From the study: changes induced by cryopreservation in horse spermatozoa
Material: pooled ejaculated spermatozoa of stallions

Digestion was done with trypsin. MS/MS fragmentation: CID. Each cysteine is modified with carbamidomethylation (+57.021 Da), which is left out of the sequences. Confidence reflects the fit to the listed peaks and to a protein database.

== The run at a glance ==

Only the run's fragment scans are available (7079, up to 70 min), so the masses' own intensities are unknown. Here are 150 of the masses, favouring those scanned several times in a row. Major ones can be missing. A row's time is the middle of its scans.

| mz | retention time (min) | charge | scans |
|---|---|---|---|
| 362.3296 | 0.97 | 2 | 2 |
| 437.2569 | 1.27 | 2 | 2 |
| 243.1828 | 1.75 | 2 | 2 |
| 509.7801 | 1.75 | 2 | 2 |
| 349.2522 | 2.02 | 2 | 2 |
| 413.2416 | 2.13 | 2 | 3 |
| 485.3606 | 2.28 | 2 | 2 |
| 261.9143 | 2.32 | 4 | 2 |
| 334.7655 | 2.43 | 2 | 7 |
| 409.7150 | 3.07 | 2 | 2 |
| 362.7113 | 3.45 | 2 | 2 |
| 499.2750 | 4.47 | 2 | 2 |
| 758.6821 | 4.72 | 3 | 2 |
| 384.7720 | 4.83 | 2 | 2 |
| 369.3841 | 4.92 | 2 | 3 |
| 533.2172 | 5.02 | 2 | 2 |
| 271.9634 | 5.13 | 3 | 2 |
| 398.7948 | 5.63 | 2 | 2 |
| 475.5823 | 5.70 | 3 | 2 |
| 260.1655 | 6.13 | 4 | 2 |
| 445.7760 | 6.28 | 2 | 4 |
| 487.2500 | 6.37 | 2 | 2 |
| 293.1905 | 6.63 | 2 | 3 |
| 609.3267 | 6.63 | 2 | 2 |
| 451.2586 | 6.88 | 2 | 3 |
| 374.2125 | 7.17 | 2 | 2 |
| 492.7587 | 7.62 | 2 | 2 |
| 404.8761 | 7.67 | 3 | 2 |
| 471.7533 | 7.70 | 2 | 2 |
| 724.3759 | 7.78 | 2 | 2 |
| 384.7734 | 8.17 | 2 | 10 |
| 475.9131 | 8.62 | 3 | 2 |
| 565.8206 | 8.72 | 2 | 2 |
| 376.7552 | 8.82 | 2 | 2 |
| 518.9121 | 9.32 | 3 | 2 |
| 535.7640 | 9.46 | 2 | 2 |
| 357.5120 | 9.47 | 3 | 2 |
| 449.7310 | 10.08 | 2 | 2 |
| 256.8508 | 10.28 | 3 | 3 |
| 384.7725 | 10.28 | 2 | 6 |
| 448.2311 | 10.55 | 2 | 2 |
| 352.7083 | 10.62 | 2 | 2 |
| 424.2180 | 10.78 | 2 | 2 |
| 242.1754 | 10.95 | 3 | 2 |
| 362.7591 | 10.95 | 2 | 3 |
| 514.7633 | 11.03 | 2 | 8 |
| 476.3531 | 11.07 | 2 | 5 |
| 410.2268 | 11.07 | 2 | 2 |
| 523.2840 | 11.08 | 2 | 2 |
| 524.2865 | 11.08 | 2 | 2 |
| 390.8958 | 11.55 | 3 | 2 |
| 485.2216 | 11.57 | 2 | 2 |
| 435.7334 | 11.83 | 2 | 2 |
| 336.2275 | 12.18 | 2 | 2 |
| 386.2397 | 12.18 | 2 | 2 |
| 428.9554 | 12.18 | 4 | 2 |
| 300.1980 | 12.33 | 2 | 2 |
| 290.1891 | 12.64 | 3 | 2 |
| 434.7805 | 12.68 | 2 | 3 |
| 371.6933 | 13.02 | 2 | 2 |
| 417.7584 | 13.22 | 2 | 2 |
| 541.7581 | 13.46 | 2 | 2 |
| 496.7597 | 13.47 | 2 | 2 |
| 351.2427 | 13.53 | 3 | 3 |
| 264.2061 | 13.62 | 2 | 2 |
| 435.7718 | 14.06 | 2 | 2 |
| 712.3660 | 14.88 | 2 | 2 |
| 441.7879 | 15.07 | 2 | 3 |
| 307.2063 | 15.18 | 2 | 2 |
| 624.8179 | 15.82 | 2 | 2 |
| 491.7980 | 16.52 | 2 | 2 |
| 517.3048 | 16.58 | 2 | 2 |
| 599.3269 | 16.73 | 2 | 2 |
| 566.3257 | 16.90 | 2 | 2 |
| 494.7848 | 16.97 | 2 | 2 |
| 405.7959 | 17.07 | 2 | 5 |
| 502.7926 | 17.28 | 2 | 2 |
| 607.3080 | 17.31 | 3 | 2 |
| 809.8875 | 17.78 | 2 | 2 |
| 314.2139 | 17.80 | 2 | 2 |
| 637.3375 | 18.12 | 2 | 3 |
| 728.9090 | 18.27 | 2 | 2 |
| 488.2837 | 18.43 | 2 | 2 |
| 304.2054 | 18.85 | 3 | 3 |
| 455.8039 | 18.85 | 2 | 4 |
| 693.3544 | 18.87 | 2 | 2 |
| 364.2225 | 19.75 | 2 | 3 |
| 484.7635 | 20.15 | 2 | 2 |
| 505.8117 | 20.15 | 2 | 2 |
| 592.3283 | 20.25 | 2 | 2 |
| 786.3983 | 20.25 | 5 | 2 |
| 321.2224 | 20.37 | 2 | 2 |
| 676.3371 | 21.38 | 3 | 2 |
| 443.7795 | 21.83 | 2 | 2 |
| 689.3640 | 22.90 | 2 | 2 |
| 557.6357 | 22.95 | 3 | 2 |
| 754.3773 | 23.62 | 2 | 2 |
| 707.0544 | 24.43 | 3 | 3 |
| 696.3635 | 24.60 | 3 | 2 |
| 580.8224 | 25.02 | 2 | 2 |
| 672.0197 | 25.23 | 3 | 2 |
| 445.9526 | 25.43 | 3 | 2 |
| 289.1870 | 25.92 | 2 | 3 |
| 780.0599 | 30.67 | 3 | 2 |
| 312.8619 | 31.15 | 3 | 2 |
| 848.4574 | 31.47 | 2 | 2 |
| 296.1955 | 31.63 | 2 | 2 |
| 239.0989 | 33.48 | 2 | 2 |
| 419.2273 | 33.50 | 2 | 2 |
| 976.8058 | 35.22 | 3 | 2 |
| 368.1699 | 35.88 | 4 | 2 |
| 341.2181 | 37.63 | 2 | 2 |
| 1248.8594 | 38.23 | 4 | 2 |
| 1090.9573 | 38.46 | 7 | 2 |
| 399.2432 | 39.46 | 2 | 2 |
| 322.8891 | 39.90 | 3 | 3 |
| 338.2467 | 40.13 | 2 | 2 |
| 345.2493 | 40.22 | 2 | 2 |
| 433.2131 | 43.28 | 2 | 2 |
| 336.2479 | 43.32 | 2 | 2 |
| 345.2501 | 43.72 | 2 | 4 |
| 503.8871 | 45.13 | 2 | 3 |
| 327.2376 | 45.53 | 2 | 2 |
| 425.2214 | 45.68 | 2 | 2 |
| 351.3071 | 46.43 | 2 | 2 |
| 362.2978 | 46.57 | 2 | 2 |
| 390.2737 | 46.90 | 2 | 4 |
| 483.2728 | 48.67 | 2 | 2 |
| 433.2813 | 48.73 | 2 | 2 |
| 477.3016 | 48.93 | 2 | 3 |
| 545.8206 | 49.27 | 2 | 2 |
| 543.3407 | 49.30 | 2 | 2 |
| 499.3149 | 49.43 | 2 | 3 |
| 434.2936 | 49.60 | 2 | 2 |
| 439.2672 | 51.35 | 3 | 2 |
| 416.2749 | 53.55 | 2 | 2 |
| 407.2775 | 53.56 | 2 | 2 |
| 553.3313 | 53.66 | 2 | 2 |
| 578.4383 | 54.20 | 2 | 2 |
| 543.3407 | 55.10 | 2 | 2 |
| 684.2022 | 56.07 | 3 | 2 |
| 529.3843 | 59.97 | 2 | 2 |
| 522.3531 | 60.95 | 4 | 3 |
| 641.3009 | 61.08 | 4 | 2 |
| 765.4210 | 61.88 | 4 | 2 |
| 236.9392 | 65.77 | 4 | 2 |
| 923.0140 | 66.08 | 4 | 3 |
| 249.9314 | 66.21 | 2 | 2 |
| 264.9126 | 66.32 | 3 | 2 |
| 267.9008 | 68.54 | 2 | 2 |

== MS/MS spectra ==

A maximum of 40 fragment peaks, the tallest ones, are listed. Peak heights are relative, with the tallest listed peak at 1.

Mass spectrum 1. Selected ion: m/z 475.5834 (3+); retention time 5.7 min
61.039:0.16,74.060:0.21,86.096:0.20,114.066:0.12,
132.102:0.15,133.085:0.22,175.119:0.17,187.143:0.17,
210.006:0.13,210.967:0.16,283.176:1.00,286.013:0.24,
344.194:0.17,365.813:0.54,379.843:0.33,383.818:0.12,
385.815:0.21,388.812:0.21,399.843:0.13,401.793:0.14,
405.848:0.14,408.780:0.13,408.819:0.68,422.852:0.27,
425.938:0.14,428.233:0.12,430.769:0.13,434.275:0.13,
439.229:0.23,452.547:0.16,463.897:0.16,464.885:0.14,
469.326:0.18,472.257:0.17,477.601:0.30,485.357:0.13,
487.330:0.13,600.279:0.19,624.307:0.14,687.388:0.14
Likeliest peptide: KLICATNGQTYR
Est. probability: 0.90
Lower-ranked matches: none in contention
Source protein: Kazal-like domain-containing protein (LOC102149479, A0A9L0S0X5)
Marked peaks:
74.060,imm(T)
86.096,imm(L/I)
175.119,y1
344.194,b6++
439.229,y3
624.307,y5
687.388,b6

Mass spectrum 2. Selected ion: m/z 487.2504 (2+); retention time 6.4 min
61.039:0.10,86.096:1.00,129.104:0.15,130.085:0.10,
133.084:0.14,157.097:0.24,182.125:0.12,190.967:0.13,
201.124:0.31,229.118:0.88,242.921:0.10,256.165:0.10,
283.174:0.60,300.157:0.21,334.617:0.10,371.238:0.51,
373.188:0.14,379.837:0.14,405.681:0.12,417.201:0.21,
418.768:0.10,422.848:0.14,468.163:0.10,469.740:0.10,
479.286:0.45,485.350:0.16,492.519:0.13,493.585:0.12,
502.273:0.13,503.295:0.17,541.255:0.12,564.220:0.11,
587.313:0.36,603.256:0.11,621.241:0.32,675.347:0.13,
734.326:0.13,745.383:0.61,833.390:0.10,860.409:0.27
Likeliest peptide: LDASTDPVR
Est. probability: 0.98
Lower-ranked matches: none in contention
Source protein: A-kinase anchoring protein 3 (AKAP3, A0A3Q2HIA1)
Marked peaks:
86.096,imm(L/I)
201.124,a2
229.118,b2
300.157,b3
371.238,y3
587.313,y5
603.256,b6
745.383,y7
860.409,y8

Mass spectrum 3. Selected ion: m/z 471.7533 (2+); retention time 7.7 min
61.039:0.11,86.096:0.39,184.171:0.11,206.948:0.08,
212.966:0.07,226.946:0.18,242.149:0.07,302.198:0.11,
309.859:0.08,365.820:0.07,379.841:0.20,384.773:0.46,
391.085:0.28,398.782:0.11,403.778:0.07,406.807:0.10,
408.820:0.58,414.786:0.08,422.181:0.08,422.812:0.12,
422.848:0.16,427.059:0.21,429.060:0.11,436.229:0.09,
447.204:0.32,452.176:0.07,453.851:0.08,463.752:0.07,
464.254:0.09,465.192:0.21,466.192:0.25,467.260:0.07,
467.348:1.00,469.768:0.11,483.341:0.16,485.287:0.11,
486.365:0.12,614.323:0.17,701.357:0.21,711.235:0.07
Likeliest peptide: AGLSGEVGPR
Est. probability: 0.90
Lower-ranked matches: none in contention
Source protein: Actin related protein T2 (ACTRT2, F7DVW3)
Marked peaks:
86.096,imm(L/I)
242.149,b3
436.229,y9++
614.323,b7
701.357,y7

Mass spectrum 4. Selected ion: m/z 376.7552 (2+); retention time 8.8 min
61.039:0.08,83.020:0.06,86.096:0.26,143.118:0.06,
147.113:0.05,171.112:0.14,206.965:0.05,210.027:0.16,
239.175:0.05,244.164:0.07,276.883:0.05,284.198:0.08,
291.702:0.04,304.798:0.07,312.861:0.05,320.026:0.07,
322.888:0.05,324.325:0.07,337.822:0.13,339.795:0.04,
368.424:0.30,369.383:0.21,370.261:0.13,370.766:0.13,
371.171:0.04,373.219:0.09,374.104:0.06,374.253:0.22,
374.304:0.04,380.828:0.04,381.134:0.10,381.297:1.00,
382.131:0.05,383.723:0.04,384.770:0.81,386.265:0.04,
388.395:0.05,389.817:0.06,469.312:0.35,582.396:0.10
Likeliest peptide: GLLPKPK
Est. probability: 0.70
Lower-ranked matches: GLIKPPK (prob. 0.05)
Different peptides fit this precursor.
Source protein: ADP/ATP translocase (SLC25A31, F7DPW3), if the peptide is right
Marked peaks (best match):
86.096,imm(L/I)
143.118,a2
147.113,y1
171.112,b2
244.164,y2
284.198,b3
291.702,y5++
469.312,y4
582.396,y5

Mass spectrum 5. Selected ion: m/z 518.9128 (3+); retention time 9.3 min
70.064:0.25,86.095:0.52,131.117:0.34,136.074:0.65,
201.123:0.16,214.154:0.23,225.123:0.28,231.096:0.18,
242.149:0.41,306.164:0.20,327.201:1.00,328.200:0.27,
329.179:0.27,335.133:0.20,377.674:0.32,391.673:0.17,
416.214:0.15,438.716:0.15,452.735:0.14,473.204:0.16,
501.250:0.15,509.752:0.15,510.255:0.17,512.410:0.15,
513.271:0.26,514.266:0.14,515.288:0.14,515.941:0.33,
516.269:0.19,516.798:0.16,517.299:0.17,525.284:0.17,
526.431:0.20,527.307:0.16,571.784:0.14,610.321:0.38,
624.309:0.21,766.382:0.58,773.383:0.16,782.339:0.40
Likeliest peptide: CFHHSIYPPPGDK
Est. probability: 0.99
Lower-ranked matches: none in contention
Source protein: A-kinase anchoring protein 4 (AKAP4, F6Y5Z4)
Marked peaks:
70.064,imm(P)
86.095,imm(L/I)
136.074,imm(Y)
335.133,b5++
391.673,b6++
416.214,y4
473.204,b7++
513.271,y5
610.321,y6
624.309,y11++
773.383,y7
782.339,b6

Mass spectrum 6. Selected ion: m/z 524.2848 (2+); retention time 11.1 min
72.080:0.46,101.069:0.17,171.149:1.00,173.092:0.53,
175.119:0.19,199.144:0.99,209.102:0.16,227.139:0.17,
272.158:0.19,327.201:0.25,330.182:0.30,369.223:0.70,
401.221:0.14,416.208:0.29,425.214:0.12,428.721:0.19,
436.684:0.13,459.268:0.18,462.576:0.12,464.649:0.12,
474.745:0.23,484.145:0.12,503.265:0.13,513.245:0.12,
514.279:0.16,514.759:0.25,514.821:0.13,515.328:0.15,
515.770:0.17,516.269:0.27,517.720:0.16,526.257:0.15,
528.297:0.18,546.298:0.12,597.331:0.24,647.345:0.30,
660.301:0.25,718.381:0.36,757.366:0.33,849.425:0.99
Likeliest peptide: VVMATSGNLR
Est. probability: 0.99
Lower-ranked matches: none in contention
Source protein: Family with sequence similarity 209 member B (LOC100054838, F6TI23)
Marked peaks:
72.080,imm(V)
171.149,a2
173.092,internal AT
175.119,y1
199.144,b2
330.182,b3
401.221,b4
416.208,y8-H2O++
425.214,y8++
459.268,y4
474.745,y9++
515.770,prec-NH3++
528.297,y5-H2O
546.298,y5
647.345,y6
718.381,y7
849.425,y8

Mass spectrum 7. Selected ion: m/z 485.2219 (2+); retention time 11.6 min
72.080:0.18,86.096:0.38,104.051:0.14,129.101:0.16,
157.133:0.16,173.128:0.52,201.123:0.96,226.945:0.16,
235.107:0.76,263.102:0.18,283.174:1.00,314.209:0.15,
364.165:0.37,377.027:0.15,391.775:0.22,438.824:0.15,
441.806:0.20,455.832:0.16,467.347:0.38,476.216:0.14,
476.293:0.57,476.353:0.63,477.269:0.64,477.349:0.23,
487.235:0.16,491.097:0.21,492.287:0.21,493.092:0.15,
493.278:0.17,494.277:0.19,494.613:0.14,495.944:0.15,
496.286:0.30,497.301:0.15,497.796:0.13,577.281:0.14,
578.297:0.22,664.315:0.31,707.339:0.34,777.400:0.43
Likeliest peptide: DFETLGCK
Est. probability: 0.55
Lower-ranked matches: none in contention
Source protein: L-amino-acid oxidase (IL4I1, A0A5F5PJ15), if the peptide is right
Marked peaks:
86.096,imm(L/I)
129.101,y1-H2O
235.107,a2
263.102,b2
364.165,y3
476.216,prec-H2O++
578.297,y5
707.339,y6

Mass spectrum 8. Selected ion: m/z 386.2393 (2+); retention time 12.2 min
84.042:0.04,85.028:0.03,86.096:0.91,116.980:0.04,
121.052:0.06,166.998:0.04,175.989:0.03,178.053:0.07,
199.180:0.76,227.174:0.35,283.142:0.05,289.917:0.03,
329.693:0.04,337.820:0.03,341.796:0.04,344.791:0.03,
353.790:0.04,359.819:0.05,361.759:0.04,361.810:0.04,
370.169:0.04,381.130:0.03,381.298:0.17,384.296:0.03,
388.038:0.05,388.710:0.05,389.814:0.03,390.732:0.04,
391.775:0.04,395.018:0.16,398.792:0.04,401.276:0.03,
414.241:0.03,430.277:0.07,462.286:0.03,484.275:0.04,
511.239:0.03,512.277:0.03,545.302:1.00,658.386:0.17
Likeliest peptide: IIDAALR
Est. probability: 0.85
Lower-ranked matches: none in contention
Source protein: Cytochrome c oxidase subunit 5A, mitochondrial (COX5A, A0A5F5Q0G4)
Marked peaks:
86.096,imm(L/I)
199.180,a2
227.174,b2
329.693,y6++
430.277,y4
484.275,b5
545.302,y5
658.386,y6

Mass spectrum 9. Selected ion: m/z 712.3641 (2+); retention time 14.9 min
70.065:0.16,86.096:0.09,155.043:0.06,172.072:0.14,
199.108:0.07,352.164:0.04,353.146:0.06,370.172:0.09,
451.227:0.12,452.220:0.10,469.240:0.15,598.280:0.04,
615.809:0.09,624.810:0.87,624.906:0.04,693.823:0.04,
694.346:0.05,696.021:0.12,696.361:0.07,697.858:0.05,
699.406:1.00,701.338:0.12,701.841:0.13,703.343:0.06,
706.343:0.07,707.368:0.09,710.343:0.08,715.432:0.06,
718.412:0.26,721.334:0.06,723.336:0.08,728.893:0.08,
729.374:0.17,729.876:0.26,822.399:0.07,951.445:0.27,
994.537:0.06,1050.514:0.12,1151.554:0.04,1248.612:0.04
Likeliest peptide: GTLTVEQIYQDR picked at isotope +1
Est. probability: 0.80
Lower-ranked matches: none in contention
Marked peaks:
86.096,imm(L/I)
694.346,y5
703.343,prec-NH3++
729.374,b7
822.399,y6
951.445,y7
1050.514,y8
1151.554,y9
1248.612,b11

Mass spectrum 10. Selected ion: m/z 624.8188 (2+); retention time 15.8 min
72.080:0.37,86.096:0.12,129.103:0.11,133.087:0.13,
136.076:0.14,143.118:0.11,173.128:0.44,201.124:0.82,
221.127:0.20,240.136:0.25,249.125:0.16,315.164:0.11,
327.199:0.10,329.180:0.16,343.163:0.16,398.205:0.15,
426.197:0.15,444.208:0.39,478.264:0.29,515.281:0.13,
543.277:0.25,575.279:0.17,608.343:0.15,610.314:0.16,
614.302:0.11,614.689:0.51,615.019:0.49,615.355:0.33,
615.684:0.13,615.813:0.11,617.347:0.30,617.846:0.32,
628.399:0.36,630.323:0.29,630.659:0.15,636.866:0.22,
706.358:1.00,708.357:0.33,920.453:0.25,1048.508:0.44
Likeliest peptide: VTGADVPMPYAK
Est. probability: 0.99
Lower-ranked matches: none in contention
Source protein: Pyruvate dehydrogenase E1 component subunit beta (PDHB, A0A9L0THY9)
Marked peaks:
72.080,imm(V)
129.103,y1-H2O
136.076,imm(Y)
173.128,a2
201.124,b2
240.136,b3-H2O
329.180,b4
343.163,internal GADV
426.197,b5-H2O
444.208,b5
478.264,y4
515.281,a6
543.277,b6
575.279,y11++
615.813,prec-H2O++
706.358,y6
920.453,y8
1048.508,y10

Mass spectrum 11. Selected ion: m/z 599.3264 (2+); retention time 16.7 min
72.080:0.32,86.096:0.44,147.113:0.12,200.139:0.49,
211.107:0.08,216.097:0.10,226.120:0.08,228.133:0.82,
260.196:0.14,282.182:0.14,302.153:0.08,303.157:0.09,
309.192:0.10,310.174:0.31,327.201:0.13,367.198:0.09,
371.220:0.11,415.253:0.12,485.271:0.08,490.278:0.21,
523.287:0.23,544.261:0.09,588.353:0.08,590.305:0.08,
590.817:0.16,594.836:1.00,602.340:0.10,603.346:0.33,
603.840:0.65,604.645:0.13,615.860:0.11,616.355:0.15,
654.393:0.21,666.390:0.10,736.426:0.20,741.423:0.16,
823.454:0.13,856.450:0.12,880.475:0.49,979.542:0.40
Likeliest peptide: LDIDSPPITAR
Est. probability: 0.75
Lower-ranked matches: none in contention
Source protein: Pyruvate kinase (PKM, A0A3Q2I196), if the peptide is right
Marked peaks:
86.096,imm(L/I)
211.107,b2-H2O
371.220,y7++
485.271,y9++
544.261,b5
590.817,prec-NH3++
654.393,y6
741.423,y7
856.450,y8

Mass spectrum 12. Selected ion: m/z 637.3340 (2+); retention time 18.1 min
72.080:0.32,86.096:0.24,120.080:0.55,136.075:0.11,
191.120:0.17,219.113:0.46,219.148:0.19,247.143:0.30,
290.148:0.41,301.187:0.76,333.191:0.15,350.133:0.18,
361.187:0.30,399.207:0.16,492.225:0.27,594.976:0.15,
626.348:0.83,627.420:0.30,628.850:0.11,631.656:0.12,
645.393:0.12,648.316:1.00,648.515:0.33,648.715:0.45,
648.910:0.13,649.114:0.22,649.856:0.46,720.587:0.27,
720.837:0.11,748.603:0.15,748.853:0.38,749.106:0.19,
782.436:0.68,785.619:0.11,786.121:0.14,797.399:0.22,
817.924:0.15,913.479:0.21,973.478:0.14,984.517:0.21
Likeliest peptide: FAAAMGVPEVPGK
Est. probability: 0.99
Lower-ranked matches: none in contention
Source protein: Isoaspartyl peptidase/L-asparaginase (ASRGL1, F6R089)
Marked peaks:
72.080,imm(V)
120.080,imm(F)
191.120,a2
219.113,b2
290.148,b3
301.187,y3
333.191,a4
361.187,b4
492.225,b5
626.348,y6
648.316,b7
782.436,y8
913.479,y9
973.478,b10
984.517,y10

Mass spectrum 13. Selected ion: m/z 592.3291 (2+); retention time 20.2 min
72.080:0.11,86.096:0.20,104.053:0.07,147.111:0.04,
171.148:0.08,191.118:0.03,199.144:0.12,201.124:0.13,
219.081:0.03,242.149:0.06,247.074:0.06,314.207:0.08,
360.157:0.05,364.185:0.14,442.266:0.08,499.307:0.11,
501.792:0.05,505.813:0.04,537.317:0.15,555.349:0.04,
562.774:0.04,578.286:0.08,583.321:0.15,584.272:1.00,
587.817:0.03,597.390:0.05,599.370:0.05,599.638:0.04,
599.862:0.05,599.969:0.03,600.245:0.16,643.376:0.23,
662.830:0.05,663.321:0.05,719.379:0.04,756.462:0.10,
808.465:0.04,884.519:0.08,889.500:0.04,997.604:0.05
Likeliest peptide: FDLTGIPPAPR
Est. probability: 0.60
Lower-ranked matches: none in contention
Source protein: Heat shock-related 70 kDa protein 2 (HSPA2, A0A3Q2HZW1), if the peptide is right
Marked peaks:
86.096,imm(L/I)
537.317,y5
583.321,prec-H2O++
808.465,y8

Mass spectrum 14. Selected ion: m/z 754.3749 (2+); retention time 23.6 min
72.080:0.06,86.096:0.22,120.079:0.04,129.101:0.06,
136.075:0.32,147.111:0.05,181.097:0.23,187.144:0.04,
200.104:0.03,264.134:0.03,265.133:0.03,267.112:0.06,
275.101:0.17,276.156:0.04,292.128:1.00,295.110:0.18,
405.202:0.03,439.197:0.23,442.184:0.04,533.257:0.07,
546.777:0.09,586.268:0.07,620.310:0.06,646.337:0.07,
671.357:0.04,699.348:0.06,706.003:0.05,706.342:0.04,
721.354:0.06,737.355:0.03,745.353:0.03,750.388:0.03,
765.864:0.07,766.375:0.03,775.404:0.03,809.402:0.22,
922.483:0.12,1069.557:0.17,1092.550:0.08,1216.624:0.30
Likeliest peptide: YQFFIYLQEEK
Est. probability: 0.99
Lower-ranked matches: none in contention
Source protein: Phosphatidylethanolamine binding protein 4 (PEBP4, A0A9L0T910)
Marked peaks:
86.096,imm(L/I)
120.079,imm(F)
129.101,y1-H2O
136.075,imm(Y)
147.111,y1
264.134,a2
275.101,b2-NH3
276.156,y2
292.128,b2
405.202,y3
439.197,b3
533.257,y4
586.268,b4
646.337,y5
671.357,a5
699.348,b5
809.402,y6
922.483,y7
1069.557,y8
1216.624,y9

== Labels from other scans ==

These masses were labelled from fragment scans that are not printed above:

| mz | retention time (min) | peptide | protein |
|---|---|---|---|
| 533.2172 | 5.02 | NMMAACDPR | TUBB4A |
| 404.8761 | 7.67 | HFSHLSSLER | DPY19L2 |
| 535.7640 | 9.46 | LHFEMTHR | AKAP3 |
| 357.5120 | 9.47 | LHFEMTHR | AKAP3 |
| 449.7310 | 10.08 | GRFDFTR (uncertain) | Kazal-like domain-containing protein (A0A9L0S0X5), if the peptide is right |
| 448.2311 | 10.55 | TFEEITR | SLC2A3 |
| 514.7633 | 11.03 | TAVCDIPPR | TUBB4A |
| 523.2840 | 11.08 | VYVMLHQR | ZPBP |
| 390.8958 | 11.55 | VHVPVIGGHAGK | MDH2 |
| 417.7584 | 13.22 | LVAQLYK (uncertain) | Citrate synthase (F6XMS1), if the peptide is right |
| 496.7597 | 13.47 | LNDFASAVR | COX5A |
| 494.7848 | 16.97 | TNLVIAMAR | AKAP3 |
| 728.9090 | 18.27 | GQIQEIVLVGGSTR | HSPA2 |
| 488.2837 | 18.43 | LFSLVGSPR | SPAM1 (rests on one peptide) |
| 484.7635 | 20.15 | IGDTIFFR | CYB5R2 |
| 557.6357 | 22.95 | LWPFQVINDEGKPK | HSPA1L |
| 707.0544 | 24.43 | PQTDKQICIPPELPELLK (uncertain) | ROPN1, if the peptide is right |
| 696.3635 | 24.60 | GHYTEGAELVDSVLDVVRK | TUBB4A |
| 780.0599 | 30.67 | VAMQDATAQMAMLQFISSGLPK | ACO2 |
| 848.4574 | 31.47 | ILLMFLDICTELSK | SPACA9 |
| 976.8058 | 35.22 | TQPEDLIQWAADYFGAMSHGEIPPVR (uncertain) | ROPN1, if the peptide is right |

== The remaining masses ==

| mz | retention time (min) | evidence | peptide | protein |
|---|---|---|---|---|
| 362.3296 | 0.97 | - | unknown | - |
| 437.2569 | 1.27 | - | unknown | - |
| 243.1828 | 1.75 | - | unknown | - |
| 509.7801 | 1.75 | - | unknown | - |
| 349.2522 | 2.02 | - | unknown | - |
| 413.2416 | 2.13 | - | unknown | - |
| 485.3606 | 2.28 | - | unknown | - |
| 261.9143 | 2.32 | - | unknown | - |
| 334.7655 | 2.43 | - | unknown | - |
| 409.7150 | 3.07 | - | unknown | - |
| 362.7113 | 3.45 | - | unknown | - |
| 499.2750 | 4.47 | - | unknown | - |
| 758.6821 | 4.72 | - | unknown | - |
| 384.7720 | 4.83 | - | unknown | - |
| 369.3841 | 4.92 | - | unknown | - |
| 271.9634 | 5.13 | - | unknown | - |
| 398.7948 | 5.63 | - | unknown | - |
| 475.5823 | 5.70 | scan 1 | KLICATNGQTYR | Kazal-like domain-containing protein (A0A9L0S0X5) |
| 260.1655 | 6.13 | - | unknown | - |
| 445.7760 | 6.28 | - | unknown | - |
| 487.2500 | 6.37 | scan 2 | LDASTDPVR | AKAP3 |
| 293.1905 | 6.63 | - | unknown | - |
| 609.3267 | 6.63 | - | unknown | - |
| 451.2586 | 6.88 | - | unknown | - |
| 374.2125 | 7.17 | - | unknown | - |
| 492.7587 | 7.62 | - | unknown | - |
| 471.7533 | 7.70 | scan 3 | AGLSGEVGPR | ACTRT2 |
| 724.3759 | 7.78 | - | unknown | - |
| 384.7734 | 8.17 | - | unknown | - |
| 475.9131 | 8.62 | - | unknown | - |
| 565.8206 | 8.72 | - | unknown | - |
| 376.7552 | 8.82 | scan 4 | GLLPKPK (uncertain) | SLC25A31, if the peptide is right |
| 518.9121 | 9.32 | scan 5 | CFHHSIYPPPGDK | AKAP4 |
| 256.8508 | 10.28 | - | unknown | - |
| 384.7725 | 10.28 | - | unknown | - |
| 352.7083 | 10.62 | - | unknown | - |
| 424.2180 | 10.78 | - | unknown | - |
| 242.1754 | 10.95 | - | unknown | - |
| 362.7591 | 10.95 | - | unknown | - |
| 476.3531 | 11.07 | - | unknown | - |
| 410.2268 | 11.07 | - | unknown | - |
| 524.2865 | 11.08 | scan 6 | VVMATSGNLR | Family with sequence similarity 209 member B (F6TI23) |
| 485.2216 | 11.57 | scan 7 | DFETLGCK (uncertain) | IL4I1, if the peptide is right |
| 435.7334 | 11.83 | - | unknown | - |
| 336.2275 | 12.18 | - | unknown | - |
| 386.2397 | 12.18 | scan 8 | IIDAALR | COX5A |
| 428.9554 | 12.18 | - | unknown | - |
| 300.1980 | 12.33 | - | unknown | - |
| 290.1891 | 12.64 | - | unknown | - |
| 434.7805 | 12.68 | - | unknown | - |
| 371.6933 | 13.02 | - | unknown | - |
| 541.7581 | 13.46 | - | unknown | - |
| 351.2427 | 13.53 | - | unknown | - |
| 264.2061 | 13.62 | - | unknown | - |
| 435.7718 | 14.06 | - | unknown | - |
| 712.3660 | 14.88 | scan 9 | GTLTVEQIYQDR picked at isotope +1 (uncertain) | - |
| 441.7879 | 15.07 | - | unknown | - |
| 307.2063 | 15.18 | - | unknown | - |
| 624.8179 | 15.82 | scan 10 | VTGADVPMPYAK | PDHB |
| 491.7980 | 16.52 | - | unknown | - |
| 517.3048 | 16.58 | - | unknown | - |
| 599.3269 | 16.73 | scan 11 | LDIDSPPITAR (uncertain) | PKM, if the peptide is right |
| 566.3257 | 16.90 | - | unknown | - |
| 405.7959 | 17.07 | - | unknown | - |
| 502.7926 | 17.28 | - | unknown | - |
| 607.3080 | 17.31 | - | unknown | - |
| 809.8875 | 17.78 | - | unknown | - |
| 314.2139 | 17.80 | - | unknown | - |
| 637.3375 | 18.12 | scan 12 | FAAAMGVPEVPGK | ASRGL1 |
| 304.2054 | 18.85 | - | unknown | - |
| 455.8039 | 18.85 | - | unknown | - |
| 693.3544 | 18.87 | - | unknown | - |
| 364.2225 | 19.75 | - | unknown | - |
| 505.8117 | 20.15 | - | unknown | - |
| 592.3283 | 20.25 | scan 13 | FDLTGIPPAPR (uncertain) | HSPA2, if the peptide is right |
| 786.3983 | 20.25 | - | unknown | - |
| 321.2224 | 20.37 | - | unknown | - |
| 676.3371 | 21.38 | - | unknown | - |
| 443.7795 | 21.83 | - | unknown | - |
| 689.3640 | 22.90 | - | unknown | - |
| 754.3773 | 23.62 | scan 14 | YQFFIYLQEEK | PEBP4 |
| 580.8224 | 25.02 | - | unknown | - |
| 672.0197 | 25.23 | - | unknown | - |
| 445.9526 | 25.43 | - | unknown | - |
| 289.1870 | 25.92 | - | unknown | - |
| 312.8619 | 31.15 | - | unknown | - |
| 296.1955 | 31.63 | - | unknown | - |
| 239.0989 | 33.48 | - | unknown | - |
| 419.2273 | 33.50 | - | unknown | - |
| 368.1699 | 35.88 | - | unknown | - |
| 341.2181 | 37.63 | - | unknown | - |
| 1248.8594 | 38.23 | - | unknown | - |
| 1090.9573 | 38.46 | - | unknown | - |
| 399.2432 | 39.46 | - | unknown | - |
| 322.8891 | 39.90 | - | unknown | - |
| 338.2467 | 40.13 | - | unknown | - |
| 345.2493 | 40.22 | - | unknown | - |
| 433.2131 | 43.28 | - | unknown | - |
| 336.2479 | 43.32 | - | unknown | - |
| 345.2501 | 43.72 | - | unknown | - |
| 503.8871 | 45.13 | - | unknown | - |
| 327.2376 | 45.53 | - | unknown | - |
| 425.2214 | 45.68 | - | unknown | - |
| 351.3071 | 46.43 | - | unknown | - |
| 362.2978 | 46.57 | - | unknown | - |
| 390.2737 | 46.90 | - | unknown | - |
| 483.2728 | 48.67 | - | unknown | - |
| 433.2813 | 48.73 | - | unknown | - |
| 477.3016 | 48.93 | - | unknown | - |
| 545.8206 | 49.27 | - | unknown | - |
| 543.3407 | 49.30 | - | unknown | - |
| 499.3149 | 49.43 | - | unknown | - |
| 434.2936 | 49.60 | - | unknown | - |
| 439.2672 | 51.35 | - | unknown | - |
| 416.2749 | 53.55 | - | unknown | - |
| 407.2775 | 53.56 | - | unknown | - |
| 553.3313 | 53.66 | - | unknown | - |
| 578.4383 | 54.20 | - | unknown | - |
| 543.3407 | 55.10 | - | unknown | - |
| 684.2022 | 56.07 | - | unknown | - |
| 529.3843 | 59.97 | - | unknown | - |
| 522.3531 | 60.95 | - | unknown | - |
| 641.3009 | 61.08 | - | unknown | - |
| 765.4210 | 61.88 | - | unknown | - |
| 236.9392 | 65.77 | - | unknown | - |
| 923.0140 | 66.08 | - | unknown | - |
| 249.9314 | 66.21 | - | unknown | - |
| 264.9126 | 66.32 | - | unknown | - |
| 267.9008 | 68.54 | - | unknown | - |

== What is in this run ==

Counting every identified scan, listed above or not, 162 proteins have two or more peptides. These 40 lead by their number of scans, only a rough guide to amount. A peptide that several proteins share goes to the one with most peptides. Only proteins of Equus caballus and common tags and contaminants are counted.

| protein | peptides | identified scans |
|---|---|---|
| Tubulin beta chain (TUBB4A, A0A3Q2H3R5) | 29 | 46 |
| Tubulin alpha chain (LOC100072403, F6R810) | 22 | 34 |
| A-kinase anchoring protein 4 (AKAP4, F6Y5Z4) | 25 | 28 |
| ATP synthase subunit alpha (ATP5F1A, F6XUJ2) | 22 | 23 |
| Heat shock-related 70 kDa protein 2 (HSPA2, A0A3Q2HZW1) | 22 | 22 |
| Zona pellucida binding protein (ZPBP, A0A3Q2GWC0) | 14 | 20 |
| phosphopyruvate hydratase (ENO1, A0A3Q2IEM4) | 17 | 19 |
| Aconitate hydratase, mitochondrial (ACO2, A0A9L0RDF4) | 16 | 19 |
| ATP synthase subunit beta (ATP5F1B, F6U187) | 16 | 19 |
| hexokinase (HK1, A0A5F5PLX4) | 17 | 18 |
| Malate dehydrogenase (MDH2, F6TYW4) | 16 | 18 |
| 60 kDa heat shock protein, mitochondrial (HSPD1, A0A9L0S8L8) | 15 | 18 |
| L-lactate dehydrogenase (LDHC, A0A5F5PIH4) | 13 | 17 |
| Glyceraldehyde-3-phosphate dehydrogenase (GAPDHS, A0A3Q2LU41) | 14 | 16 |
| A-kinase anchoring protein 3 (AKAP3, A0A3Q2HIA1) | 13 | 16 |
| Acrosin-binding protein (ACRBP, A0A9L0R2I4) | 12 | 16 |
| L-amino-acid oxidase (IL4I1, A0A5F5PJ15) | 14 | 15 |
| Outer dense fiber protein 2 (ODF2, A0A3Q2H439) | 12 | 14 |
| Saccharopine dehydrogenase-like oxidoreductase (SCCPDH, F6VHF2) | 12 | 14 |
| Acrosin (ACR, F6ZRT9) | 12 | 14 |
| Seminal plasma protein HSP-1 (P81121) | 8 | 14 |
| RAB2A, member RAS oncogene family (RAB2A, A0A9L0T9H4) | 13 | 13 |
| Heat shock 70 kDa protein 1-like (HSPA1L, F7D7T6) | 13 | 13 |
| Pyruvate dehydrogenase E1 component subunit beta (PDHB, A0A9L0THY9) | 12 | 13 |
| Pyruvate kinase (PKM, A0A3Q2I196) | 12 | 12 |
| Peroxiredoxin-5 (A0A9L0TGT9) | 11 | 12 |
| cAMP-dependent protein kinase type I-alpha regulatory subunit (PRKAR1A, A0A9L0TGY4) | 10 | 12 |
| ADP/ATP translocase (SLC25A31, F7DPW3) | 11 | 11 |
| LRRC37A/B like protein 1 C-terminal domain-containing protein (LOC100063851, A0A9L0T5T2) | 10 | 11 |
| Cytochrome b-c1 complex subunit 2, mitochondrial (K9K4B9) | 10 | 11 |
| IQ domain-containing protein N (A0A9L0S995) | 10 | 10 |
| Pyruvate dehydrogenase E1 component subunit alpha (PDHA2, A0A5F5PZG6) | 10 | 10 |
| Isoaspartyl peptidase/L-asparaginase (ASRGL1, F6R089) | 10 | 10 |
| Dihydrolipoyl dehydrogenase (DLD, F6U3F1) | 9 | 10 |
| Glutathione S-transferase (A0A9L0SB09) | 9 | 10 |
| Sperm equatorial segment protein 1 (SPESP1, A0A3Q2HFA8) | 9 | 10 |
| Chromosome 5 C1orf56 homolog (A0A9L0SLJ4) | 8 | 10 |
| Sperm acrosome associated 9 (SPACA9, F6V308) | 8 | 10 |
| Rhophilin associated tail protein 1 (ROPN1, F6VE27) | 8 | 10 |
| 4-aminobutyrate aminotransferase, mitochondrial (ABAT, A0A5F5PIM6) | 9 | 9 |